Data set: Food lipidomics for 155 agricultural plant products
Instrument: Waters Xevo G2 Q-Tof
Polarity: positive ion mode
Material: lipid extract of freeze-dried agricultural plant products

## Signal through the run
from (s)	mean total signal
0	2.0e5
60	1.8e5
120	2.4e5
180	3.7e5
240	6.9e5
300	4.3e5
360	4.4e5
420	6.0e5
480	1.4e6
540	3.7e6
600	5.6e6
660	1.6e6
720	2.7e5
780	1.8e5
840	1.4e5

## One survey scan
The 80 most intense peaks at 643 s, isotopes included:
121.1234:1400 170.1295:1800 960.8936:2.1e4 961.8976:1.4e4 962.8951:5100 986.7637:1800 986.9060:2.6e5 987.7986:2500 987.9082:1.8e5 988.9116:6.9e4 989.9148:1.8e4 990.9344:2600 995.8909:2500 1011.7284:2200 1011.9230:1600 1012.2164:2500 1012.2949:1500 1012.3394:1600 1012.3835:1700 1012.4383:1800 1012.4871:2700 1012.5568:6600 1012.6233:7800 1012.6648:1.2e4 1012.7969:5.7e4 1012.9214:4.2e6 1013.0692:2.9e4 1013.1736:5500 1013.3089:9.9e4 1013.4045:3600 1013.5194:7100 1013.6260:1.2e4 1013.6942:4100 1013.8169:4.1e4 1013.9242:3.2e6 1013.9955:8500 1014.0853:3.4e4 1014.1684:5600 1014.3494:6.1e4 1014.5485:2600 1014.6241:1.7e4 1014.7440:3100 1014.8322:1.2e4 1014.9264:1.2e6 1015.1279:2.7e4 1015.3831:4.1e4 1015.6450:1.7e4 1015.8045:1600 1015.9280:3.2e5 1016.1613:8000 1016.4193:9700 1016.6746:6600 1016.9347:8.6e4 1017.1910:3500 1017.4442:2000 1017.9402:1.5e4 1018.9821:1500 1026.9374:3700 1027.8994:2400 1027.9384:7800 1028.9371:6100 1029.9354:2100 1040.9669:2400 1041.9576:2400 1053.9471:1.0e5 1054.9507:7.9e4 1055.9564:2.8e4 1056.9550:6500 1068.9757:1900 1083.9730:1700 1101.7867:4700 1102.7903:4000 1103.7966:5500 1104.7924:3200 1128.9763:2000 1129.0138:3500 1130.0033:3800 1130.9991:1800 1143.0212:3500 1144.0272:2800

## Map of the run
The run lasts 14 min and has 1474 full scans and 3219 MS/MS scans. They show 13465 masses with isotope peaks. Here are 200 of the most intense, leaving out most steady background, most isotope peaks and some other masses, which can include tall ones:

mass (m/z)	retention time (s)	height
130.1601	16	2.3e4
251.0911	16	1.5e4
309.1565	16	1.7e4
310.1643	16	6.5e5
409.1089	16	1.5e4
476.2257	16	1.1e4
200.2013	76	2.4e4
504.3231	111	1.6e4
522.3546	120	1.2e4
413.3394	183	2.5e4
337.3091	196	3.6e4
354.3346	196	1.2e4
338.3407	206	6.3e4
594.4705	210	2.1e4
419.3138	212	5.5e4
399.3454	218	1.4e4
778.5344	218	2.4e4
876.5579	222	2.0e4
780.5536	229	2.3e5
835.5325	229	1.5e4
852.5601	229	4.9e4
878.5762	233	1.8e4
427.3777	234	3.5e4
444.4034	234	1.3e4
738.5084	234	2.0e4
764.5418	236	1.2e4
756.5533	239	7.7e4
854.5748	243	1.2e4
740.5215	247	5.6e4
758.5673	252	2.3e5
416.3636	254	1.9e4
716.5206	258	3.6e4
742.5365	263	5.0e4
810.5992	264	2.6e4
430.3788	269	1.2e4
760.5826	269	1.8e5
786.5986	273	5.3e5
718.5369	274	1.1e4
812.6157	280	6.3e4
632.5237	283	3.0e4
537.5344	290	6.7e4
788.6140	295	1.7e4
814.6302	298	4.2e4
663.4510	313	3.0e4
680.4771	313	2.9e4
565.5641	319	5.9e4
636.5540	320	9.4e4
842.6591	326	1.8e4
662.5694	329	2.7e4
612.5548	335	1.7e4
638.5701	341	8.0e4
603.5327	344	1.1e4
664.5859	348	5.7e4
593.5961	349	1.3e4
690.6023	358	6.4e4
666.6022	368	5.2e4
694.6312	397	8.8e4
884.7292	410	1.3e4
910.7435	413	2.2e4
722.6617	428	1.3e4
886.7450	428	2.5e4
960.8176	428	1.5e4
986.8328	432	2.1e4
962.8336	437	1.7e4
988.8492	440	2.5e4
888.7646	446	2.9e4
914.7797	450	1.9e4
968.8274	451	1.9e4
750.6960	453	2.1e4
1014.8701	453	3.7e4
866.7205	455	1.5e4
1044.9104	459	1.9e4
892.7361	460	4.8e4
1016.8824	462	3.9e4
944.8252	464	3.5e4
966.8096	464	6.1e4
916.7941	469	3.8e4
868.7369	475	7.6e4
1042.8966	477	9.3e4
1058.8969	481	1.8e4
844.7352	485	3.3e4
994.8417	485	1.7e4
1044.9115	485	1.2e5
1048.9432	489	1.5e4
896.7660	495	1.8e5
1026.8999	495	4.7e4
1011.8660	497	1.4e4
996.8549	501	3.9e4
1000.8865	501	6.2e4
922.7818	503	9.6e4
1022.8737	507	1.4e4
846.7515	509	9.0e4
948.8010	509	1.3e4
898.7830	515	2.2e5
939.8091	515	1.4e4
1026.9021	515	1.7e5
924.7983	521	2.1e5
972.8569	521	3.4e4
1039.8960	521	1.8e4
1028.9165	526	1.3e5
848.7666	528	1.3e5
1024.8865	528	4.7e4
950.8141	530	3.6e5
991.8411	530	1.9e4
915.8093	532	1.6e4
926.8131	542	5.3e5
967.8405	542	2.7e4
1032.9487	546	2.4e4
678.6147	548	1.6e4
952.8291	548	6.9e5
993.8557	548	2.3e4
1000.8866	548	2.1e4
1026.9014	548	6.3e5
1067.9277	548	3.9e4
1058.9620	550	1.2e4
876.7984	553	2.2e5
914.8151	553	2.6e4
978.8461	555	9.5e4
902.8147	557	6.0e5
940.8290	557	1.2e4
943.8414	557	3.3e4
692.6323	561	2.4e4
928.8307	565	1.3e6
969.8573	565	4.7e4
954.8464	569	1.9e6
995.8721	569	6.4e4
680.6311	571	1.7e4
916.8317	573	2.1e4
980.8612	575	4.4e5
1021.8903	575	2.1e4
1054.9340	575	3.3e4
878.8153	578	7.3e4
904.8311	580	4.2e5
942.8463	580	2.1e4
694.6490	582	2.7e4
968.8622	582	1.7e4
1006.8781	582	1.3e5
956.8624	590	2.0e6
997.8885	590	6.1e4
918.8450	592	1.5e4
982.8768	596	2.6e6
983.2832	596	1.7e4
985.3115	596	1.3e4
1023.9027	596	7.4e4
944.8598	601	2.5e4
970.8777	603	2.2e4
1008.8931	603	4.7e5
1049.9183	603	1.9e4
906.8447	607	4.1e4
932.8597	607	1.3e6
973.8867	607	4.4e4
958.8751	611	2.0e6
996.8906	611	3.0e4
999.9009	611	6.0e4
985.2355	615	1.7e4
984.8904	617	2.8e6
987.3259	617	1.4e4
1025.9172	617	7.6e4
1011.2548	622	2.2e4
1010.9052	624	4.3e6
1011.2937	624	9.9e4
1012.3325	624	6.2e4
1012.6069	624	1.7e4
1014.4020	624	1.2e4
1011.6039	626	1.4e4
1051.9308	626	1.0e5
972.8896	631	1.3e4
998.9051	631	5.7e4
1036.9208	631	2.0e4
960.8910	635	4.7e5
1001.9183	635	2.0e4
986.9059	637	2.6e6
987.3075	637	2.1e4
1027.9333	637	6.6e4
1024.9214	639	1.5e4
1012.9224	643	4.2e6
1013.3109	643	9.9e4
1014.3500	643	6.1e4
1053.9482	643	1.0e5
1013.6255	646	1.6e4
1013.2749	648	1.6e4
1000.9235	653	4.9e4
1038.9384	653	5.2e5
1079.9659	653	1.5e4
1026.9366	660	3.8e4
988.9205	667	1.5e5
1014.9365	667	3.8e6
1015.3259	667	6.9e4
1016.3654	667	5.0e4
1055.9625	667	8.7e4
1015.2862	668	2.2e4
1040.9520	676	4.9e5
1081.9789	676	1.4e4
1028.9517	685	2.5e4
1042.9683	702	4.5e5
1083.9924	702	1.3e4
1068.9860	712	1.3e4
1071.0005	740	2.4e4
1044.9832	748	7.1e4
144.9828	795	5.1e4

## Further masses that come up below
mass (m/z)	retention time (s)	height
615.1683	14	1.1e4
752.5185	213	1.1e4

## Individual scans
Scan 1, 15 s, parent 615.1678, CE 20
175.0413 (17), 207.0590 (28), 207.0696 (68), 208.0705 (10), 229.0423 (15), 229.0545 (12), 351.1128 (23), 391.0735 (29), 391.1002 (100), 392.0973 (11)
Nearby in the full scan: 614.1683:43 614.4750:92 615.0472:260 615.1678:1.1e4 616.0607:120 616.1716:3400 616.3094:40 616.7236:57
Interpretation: Tentatively Disinapoyl Hexoside, COc1cc(C=CC(=O)OC2OC(CO)C(O)C(O)C2OC(=O)C=Cc2cc(OC)c(O)c(OC)c2)cc(OC)c1O or a related isomer (C28H32O14, [M+Na]+).

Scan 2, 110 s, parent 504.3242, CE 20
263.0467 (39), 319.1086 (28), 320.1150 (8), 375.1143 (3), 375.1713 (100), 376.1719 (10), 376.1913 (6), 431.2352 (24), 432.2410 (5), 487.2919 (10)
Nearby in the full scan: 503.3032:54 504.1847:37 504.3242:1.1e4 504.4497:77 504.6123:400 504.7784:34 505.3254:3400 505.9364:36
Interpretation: Tentatively CC(C)(C)c1cc2c(c(C(C)(C)C)c1)OP(=O)(O)Oc1c(cc(C(C)(C)C)cc1C(C)(C)C)C2 (C29H43O4P, [M+NH4]+).
Ranked candidates for C29H43O4P [M+NH4]+:
  CC(C)(C)c1cc2c(c(C(C)(C)C)c1)OP(=O)(O)Oc1c(cc(C(C)(C)C)cc1C(C)(C)C)C2 (0.61)
  something else (0.39)
Assigned peaks:
  m/z 431.2352 C25H36O4P+
  m/z 375.1713 C21H28O4P+
  m/z 319.1086 C17H20O4P+
  m/z 263.0467 C13H12O4P+

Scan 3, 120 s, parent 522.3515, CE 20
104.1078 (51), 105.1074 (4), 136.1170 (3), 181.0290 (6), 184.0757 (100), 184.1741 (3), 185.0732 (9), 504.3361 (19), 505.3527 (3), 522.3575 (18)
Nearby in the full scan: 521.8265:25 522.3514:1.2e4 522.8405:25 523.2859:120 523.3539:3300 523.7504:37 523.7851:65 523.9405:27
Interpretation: LPC 18:1, C26H52NO7P, [M+H]+ (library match). Compound class: lysophosphatidylcholine.
Assigned peaks:
  m/z 522.3575 precursor
  m/z 184.0757 C12H10NO+
  m/z 104.1078 C5H14NO+

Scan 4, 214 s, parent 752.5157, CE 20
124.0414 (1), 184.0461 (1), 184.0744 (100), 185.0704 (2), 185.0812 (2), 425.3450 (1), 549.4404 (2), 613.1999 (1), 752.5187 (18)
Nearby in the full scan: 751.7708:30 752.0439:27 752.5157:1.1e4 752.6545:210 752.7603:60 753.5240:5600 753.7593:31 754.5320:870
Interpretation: Level 3: PC 34:5 | C42H74NO8P | [M+H]+. Sum composition; the individual chains are not resolved.
Assigned peaks:
  m/z 752.5187 precursor
  m/z 184.0744 C5H15NO4P+

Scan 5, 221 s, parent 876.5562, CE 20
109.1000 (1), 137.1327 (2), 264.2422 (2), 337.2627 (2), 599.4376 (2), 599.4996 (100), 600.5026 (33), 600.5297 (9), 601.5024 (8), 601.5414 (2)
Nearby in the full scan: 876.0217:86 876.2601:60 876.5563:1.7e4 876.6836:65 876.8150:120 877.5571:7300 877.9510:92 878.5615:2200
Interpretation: Lipid: PI 36:4 (C45H79O13P, [M+NH4]+).
Assigned peaks:
  m/z 601.5024 C35H69O7+

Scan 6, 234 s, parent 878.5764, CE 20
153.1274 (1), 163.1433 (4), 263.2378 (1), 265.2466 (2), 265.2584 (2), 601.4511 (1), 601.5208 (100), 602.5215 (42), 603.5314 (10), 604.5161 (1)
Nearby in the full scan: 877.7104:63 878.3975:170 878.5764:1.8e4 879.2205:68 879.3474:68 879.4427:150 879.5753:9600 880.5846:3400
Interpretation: phosphatidylinositol; PI 36:3; C45H81O13P; [M+NH4]+.
Assigned peaks:
  m/z 603.5314 C39H71O4+
  m/z 601.5208 C39H69O4+

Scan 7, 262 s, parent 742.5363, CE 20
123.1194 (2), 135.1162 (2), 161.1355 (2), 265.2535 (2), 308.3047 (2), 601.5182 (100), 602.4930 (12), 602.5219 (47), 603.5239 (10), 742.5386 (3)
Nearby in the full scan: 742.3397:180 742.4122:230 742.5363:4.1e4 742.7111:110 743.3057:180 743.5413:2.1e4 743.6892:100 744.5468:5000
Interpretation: Fragments are those of a phosphatidylethanolamine. Mass fits PE 36:3, C41H76NO8P, as [M+H]+.
Assigned peaks:
  m/z 742.5386 precursor
  m/z 602.4930 C34H69NO5P+
  m/z 601.5182 C39H69O4+

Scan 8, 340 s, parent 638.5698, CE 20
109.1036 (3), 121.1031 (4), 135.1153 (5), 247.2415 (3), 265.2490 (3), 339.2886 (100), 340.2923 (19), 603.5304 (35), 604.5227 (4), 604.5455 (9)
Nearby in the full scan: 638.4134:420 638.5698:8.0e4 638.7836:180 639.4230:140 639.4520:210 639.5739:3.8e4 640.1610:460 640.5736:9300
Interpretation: Level 3: DG 18:1_18:1 | C39H72O5 | [M+NH4]+. Double-bond positions are not determined.
Assigned peaks:
  m/z 339.2886 C21H39O3+

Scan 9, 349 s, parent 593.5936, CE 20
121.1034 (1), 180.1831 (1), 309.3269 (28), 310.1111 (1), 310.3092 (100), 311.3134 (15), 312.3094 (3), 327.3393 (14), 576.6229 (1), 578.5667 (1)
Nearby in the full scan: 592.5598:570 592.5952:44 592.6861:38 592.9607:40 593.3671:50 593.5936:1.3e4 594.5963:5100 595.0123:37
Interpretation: Likely CCCCCCCCCCCCCCCCCC(=O)NCCNC(=O)CCCCCCCCCCCCCCCCC or a close isomer (C38H76N2O2, [M+H]+). Class: Fatty Acyls.
Assigned peaks:
  m/z 310.3092 C20H40NO+
  m/z 309.3269 C20H41N2+

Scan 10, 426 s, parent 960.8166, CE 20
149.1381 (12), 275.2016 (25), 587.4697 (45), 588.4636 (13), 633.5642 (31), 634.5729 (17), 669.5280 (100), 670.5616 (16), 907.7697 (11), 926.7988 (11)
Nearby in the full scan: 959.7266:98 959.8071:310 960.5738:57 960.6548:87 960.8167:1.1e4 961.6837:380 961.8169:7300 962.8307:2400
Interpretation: C59H106O8, seen as [M+NH4]+: TG 56:4;O2. Class: triacylglycerol.
Assigned peaks:
  m/z 926.7988 C59H106O7+•
  m/z 907.7697 C59H103O6+
  m/z 670.5616 C39H76NO7+
  m/z 669.5280 C39H73O8+
  m/z 633.5642 C37H77O7+
  m/z 588.4636 C36H62NO5+
  m/z 587.4697 C37H63O5+
  m/z 275.2016 C18H27O2+

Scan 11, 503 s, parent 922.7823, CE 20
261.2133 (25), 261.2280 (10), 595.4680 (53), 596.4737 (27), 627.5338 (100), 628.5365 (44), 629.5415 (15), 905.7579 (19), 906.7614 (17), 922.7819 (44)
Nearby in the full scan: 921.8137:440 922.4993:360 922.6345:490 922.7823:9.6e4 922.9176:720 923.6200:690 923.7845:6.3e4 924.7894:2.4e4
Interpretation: [M+NH4]+ of TG 56:7, C59H100O6 (rule-based lipid annotation).
Assigned peaks:
  m/z 922.7819 precursor
  m/z 905.7579 C59H101O6+
  m/z 627.5338 C41H71O4+

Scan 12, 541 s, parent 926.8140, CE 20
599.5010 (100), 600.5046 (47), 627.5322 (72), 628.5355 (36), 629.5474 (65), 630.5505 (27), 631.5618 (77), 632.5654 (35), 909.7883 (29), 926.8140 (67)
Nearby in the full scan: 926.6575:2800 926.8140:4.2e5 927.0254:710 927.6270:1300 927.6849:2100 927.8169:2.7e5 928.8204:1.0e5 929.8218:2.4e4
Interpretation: [M+NH4]+ of TG 56:5, C59H104O6 (rule-based lipid annotation). Only the total of carbons and double bonds is known.
Assigned peaks:
  m/z 926.8140 precursor
  m/z 909.7883 C59H105O6+
  m/z 629.5474 C41H73O4+
  m/z 627.5322 C41H71O4+
  m/z 599.5010 C39H67O4+

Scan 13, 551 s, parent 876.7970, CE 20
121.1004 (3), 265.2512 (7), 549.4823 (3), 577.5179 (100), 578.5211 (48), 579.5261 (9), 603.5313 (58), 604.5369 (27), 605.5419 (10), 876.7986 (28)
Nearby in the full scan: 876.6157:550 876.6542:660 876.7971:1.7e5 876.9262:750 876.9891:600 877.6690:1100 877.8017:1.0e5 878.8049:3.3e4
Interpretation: [M+NH4]+ of TG 52:2, C55H102O6 (rule-based lipid annotation).
Assigned peaks:
  m/z 876.7986 precursor
  m/z 603.5313 C39H71O4+
  m/z 577.5179 C37H69O4+
  m/z 265.2512 C18H33O+

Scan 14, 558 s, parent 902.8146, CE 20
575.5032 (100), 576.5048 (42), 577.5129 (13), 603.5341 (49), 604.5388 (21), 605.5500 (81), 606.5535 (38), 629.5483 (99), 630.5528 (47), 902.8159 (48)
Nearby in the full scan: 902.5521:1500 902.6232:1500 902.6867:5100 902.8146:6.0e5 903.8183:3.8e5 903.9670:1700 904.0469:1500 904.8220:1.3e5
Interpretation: Lipid: TG 54:3 (C57H104O6, [M+NH4]+).
Assigned peaks:
  m/z 902.8159 precursor
  m/z 629.5483 C41H73O4+
  m/z 605.5500 C39H73O4+
  m/z 603.5341 C39H71O4+
  m/z 575.5032 C37H67O4+

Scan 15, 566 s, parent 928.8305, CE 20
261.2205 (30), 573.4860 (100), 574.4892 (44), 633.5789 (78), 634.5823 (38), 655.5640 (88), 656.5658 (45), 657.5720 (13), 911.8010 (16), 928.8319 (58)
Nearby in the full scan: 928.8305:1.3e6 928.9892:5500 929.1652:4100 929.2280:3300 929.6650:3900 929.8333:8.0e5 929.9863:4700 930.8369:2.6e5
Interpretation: Level 3: TG 56:4 | C59H106O6 | [M+NH4]+.
Assigned peaks:
  m/z 928.8319 precursor
  m/z 911.8010 C59H107O6+
  m/z 655.5640 C43H75O4+
  m/z 633.5789 C41H77O4+
  m/z 573.4860 C37H65O4+
  m/z 261.2205 C18H29O+

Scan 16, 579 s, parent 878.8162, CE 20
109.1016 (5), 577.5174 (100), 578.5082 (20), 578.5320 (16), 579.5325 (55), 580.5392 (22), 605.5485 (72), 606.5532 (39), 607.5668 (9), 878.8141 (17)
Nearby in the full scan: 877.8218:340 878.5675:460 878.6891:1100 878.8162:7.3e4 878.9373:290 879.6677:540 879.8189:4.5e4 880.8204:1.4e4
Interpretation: [M+NH4]+ of TG 52:1, C55H104O6 (rule-based lipid annotation).
Assigned peaks:
  m/z 878.8141 precursor
  m/z 607.5668 C39H75O4+
  m/z 605.5485 C39H73O4+
  m/z 579.5325 C37H71O4+
  m/z 577.5174 C37H69O4+
  m/z 109.1016 C8H13+

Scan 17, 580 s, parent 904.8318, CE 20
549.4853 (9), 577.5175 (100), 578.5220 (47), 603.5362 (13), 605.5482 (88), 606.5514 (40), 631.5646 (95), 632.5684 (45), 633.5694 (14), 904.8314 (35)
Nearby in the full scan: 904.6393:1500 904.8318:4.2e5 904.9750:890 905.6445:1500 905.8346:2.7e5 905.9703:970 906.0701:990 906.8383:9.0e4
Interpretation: Lipid: TG 54:2 (C57H106O6, [M+NH4]+).
Assigned peaks:
  m/z 904.8314 precursor
  m/z 631.5646 C41H75O4+
  m/z 605.5482 C39H73O4+
  m/z 603.5362 C39H71O4+
  m/z 577.5175 C37H69O4+
  m/z 549.4853 C35H65O4+

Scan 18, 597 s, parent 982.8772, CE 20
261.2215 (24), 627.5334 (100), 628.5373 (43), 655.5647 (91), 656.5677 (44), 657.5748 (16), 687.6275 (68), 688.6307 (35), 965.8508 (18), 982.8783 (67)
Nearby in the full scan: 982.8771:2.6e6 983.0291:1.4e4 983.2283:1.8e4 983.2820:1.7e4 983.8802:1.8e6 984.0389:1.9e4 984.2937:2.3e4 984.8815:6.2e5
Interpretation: [M+NH4]+ of TG 60:5, C63H112O6 (rule-based lipid annotation).
Assigned peaks:
  m/z 982.8783 precursor
  m/z 965.8508 C63H113O6+
  m/z 687.6275 C45H83O4+
  m/z 655.5647 C43H75O4+
  m/z 627.5334 C41H71O4+
  m/z 261.2215 C18H29O+

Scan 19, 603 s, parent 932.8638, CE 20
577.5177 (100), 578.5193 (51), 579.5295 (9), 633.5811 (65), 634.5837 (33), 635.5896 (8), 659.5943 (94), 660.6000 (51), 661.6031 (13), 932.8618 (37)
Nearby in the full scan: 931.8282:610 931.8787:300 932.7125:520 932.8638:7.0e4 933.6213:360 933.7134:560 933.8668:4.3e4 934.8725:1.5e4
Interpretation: Lipid: TG 56:2 (C59H110O6, [M+NH4]+).
Assigned peaks:
  m/z 932.8618 precursor
  m/z 659.5943 C43H79O4+
  m/z 633.5811 C41H77O4+
  m/z 577.5177 C37H69O4+

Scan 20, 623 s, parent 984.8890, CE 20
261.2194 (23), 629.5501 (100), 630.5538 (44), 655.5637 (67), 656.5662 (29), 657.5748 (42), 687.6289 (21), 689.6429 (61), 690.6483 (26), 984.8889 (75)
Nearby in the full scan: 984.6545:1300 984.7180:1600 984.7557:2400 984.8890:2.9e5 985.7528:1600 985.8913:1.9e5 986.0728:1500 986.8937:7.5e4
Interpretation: [M+NH4]+ of TG 60:4, C63H114O6 (rule-based lipid annotation).
Assigned peaks:
  m/z 984.8889 precursor
  m/z 689.6429 C45H85O4+
  m/z 687.6289 C45H83O4+
  m/z 655.5637 C43H75O4+
  m/z 629.5501 C41H73O4+

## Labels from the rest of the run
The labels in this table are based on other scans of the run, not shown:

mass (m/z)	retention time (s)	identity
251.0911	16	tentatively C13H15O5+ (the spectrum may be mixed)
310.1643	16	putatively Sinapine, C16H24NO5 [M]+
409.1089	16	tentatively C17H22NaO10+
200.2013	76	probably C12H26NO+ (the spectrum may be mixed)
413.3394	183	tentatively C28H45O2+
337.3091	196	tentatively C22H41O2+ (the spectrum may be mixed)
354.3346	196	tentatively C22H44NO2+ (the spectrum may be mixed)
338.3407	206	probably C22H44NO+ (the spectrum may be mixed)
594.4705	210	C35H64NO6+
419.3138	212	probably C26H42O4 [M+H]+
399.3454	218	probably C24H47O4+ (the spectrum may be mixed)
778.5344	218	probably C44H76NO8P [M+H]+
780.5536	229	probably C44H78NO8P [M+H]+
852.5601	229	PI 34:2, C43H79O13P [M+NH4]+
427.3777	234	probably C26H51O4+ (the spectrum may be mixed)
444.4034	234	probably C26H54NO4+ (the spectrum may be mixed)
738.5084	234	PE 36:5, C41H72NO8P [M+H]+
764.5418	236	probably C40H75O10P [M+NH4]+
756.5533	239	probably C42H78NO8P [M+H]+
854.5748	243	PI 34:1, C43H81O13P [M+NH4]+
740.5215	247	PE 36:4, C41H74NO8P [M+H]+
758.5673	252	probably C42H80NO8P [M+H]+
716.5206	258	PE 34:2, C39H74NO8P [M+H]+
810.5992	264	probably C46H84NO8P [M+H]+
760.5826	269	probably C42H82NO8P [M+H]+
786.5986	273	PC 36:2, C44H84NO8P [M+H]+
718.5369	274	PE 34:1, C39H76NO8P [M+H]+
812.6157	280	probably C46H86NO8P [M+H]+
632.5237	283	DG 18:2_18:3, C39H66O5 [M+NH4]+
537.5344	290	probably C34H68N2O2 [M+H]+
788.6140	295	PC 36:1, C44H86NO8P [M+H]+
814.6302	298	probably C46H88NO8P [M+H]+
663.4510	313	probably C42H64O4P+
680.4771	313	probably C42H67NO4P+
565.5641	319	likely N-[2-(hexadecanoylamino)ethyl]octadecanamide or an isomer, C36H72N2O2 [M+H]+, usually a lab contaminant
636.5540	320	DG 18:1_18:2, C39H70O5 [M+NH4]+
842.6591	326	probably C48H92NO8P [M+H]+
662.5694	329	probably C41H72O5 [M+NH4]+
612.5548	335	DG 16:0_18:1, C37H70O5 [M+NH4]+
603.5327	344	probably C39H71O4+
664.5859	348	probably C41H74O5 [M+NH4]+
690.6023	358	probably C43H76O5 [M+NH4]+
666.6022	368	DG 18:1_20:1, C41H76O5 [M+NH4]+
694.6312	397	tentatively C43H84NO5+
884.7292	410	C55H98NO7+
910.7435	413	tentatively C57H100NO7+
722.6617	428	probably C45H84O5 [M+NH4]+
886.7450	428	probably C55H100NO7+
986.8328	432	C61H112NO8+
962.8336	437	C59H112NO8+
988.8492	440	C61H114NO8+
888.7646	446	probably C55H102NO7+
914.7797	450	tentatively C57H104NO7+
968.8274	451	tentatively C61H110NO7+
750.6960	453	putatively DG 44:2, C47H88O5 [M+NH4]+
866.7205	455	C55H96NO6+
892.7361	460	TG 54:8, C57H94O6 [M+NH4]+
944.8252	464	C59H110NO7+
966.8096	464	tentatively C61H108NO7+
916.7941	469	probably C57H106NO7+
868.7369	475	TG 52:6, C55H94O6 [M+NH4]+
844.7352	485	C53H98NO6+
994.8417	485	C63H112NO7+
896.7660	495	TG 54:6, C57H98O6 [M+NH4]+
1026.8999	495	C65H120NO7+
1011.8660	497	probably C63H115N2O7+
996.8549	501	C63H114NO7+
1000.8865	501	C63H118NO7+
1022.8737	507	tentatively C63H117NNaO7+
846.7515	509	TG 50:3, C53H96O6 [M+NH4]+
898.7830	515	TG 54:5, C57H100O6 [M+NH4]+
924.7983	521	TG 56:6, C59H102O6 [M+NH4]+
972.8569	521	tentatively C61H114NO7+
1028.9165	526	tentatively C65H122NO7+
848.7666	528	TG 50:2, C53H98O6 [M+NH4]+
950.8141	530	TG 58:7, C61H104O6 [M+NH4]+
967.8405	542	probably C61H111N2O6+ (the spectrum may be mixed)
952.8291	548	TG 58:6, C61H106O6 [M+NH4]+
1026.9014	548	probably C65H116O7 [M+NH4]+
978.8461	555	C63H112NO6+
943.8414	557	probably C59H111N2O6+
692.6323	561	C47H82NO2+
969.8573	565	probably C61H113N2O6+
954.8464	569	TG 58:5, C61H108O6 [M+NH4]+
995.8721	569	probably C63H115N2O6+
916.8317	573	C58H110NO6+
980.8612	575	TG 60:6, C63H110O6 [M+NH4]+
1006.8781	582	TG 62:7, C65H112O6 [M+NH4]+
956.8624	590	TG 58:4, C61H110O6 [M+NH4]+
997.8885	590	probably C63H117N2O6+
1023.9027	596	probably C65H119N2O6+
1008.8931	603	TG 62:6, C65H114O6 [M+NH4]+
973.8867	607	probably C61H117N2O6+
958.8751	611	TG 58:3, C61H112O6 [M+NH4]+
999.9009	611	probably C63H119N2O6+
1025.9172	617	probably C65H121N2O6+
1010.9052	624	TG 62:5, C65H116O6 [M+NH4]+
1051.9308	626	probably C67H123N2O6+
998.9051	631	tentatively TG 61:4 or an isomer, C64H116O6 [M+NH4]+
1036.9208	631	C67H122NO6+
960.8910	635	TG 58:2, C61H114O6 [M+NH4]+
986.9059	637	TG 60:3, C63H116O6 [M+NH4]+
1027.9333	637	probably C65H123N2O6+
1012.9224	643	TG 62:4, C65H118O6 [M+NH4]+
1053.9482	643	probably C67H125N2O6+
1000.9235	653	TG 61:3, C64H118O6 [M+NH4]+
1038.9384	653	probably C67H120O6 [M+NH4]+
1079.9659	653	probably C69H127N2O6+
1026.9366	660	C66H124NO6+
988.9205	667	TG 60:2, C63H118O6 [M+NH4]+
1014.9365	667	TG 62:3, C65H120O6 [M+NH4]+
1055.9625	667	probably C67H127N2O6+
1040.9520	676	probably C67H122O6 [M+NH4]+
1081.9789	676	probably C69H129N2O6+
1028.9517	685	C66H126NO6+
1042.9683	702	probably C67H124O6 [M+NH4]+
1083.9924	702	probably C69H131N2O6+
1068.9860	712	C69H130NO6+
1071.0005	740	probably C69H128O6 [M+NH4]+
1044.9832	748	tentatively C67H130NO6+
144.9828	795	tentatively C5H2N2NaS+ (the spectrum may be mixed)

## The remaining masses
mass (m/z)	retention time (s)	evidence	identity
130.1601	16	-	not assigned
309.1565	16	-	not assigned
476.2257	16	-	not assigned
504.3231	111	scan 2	tentatively CC(C)(C)c1cc2c(c(C(C)(C)C)c1)OP(=O)(O)Oc1c(cc(C(C)(C)C)cc1C(C)(C)C)C2, C29H43O4P [M+NH4]+, usually a lab contaminant
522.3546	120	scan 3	putatively LPC 18:1, C26H52NO7P [M+H]+
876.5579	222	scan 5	PI 36:4, C45H79O13P [M+NH4]+
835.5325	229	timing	probably [M+H]+ of the molecule that gives 852.5601 (PI 34:2)
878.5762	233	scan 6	PI 36:3, C45H81O13P [M+NH4]+
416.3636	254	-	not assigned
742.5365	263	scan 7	PE 36:3, C41H76NO8P [M+H]+
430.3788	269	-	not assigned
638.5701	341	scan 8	DG 18:1_18:1, C39H72O5 [M+NH4]+
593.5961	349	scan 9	likely CCCCCCCCCCCCCCCCCC(=O)NCCNC(=O)CCCCCCCCCCCCCCCCC or an isomer, C38H76N2O2 [M+H]+, usually a lab contaminant
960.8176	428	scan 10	putatively TG 56:4;O2, C59H106O8 [M+NH4]+
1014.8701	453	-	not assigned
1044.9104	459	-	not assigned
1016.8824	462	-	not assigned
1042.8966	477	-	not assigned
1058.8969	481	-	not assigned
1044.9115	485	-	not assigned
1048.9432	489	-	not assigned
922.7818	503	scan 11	TG 56:7, C59H100O6 [M+NH4]+
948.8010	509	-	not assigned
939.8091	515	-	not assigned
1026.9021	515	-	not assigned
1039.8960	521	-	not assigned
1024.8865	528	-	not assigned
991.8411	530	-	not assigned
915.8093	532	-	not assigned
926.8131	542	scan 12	TG 56:5, C59H104O6 [M+NH4]+
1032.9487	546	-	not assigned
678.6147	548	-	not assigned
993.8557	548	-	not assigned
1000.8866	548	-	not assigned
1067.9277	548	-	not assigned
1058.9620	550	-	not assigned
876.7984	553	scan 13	TG 52:2, C55H102O6 [M+NH4]+
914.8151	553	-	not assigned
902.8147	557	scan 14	TG 54:3, C57H104O6 [M+NH4]+
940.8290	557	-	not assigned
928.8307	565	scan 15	TG 56:4, C59H106O6 [M+NH4]+
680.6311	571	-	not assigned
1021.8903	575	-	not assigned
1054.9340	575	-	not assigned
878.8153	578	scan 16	TG 52:1, C55H104O6 [M+NH4]+
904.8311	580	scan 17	TG 54:2, C57H106O6 [M+NH4]+
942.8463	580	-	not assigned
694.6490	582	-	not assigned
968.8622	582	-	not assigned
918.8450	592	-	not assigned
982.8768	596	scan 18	TG 60:5, C63H112O6 [M+NH4]+
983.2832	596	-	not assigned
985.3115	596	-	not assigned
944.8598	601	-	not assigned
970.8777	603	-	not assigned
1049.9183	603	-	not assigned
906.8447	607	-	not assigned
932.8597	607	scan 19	TG 56:2, C59H110O6 [M+NH4]+
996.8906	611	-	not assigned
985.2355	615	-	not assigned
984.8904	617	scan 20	TG 60:4, C63H114O6 [M+NH4]+
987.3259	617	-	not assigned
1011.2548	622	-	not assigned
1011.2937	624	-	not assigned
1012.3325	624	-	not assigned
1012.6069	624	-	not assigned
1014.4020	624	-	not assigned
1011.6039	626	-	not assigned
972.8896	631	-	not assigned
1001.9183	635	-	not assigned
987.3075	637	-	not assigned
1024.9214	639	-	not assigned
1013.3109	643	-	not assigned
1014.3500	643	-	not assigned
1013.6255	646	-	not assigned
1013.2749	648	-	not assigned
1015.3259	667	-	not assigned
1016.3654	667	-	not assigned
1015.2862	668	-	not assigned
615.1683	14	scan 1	tentatively Disinapoyl Hexoside or an isomer, C28H32O14 [M+Na]+
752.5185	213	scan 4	PC 34:5, C42H74NO8P [M+H]+

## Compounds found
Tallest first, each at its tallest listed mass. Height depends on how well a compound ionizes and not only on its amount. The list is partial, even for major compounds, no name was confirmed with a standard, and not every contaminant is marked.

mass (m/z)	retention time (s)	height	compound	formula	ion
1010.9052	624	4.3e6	TG 62:5	C65H116O6	[M+NH4]+
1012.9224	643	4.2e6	TG 62:4	C65H118O6	[M+NH4]+
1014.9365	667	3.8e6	TG 62:3	C65H120O6	[M+NH4]+
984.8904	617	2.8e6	TG 60:4	C63H114O6	[M+NH4]+
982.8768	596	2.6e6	TG 60:5	C63H112O6	[M+NH4]+
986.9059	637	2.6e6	TG 60:3	C63H116O6	[M+NH4]+
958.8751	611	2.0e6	TG 58:3	C61H112O6	[M+NH4]+
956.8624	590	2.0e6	TG 58:4	C61H110O6	[M+NH4]+
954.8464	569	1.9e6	TG 58:5	C61H108O6	[M+NH4]+
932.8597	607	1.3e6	TG 56:2	C59H110O6	[M+NH4]+
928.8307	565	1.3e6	TG 56:4	C59H106O6	[M+NH4]+
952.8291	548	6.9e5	TG 58:6	C61H106O6	[M+NH4]+
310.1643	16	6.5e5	putatively Sinapine	C16H24NO5	[M]+
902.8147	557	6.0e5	TG 54:3	C57H104O6	[M+NH4]+
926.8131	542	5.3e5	TG 56:5	C59H104O6	[M+NH4]+
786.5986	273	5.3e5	PC 36:2	C44H84NO8P	[M+H]+
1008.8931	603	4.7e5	TG 62:6	C65H114O6	[M+NH4]+
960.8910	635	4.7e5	TG 58:2	C61H114O6	[M+NH4]+
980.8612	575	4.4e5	TG 60:6	C63H110O6	[M+NH4]+
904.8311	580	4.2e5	TG 54:2	C57H106O6	[M+NH4]+
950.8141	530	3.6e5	TG 58:7	C61H104O6	[M+NH4]+
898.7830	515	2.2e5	TG 54:5	C57H100O6	[M+NH4]+
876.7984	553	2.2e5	TG 52:2	C55H102O6	[M+NH4]+
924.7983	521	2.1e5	TG 56:6	C59H102O6	[M+NH4]+
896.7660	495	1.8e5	TG 54:6	C57H98O6	[M+NH4]+
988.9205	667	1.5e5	TG 60:2	C63H118O6	[M+NH4]+
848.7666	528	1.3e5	TG 50:2	C53H98O6	[M+NH4]+
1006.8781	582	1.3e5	TG 62:7	C65H112O6	[M+NH4]+
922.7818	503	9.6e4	TG 56:7	C59H100O6	[M+NH4]+
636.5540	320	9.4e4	DG 18:1_18:2	C39H70O5	[M+NH4]+
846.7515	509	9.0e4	TG 50:3	C53H96O6	[M+NH4]+
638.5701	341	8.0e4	DG 18:1_18:1	C39H72O5	[M+NH4]+
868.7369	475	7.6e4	TG 52:6	C55H94O6	[M+NH4]+
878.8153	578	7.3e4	TG 52:1	C55H104O6	[M+NH4]+
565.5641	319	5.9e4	likely N-[2-(hexadecanoylamino)ethyl]octadecanamide or an isomer, usually a lab contaminant	C36H72N2O2	[M+H]+
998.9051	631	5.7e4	tentatively TG 61:4 or an isomer	C64H116O6	[M+NH4]+
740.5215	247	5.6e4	PE 36:4	C41H74NO8P	[M+H]+
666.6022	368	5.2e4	DG 18:1_20:1	C41H76O5	[M+NH4]+
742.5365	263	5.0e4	PE 36:3	C41H76NO8P	[M+H]+
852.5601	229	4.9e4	PI 34:2	C43H79O13P	[M+NH4]+
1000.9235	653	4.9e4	TG 61:3	C64H118O6	[M+NH4]+
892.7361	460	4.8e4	TG 54:8	C57H94O6	[M+NH4]+
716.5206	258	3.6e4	PE 34:2	C39H74NO8P	[M+H]+
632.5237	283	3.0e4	DG 18:2_18:3	C39H66O5	[M+NH4]+
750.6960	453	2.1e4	putatively DG 44:2	C47H88O5	[M+NH4]+
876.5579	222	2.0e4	PI 36:4	C45H79O13P	[M+NH4]+
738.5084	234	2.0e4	PE 36:5	C41H72NO8P	[M+H]+
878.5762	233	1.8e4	PI 36:3	C45H81O13P	[M+NH4]+
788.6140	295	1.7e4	PC 36:1	C44H86NO8P	[M+H]+
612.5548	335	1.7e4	DG 16:0_18:1	C37H70O5	[M+NH4]+
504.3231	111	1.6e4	tentatively CC(C)(C)c1cc2c(c(C(C)(C)C)c1)OP(=O)(O)Oc1c(cc(C(C)(C)C)cc1C(C)(C)C)C2, usually a lab contaminant	C29H43O4P	[M+NH4]+
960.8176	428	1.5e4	putatively TG 56:4;O2	C59H106O8	[M+NH4]+
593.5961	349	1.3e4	likely CCCCCCCCCCCCCCCCCC(=O)NCCNC(=O)CCCCCCCCCCCCCCCCC or an isomer, usually a lab contaminant	C38H76N2O2	[M+H]+
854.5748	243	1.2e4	PI 34:1	C43H81O13P	[M+NH4]+
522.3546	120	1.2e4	putatively LPC 18:1	C26H52NO7P	[M+H]+
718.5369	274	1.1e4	PE 34:1	C39H76NO8P	[M+H]+
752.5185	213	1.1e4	PC 34:5	C42H74NO8P	[M+H]+
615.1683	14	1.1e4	tentatively Disinapoyl Hexoside or an isomer	C28H32O14	[M+Na]+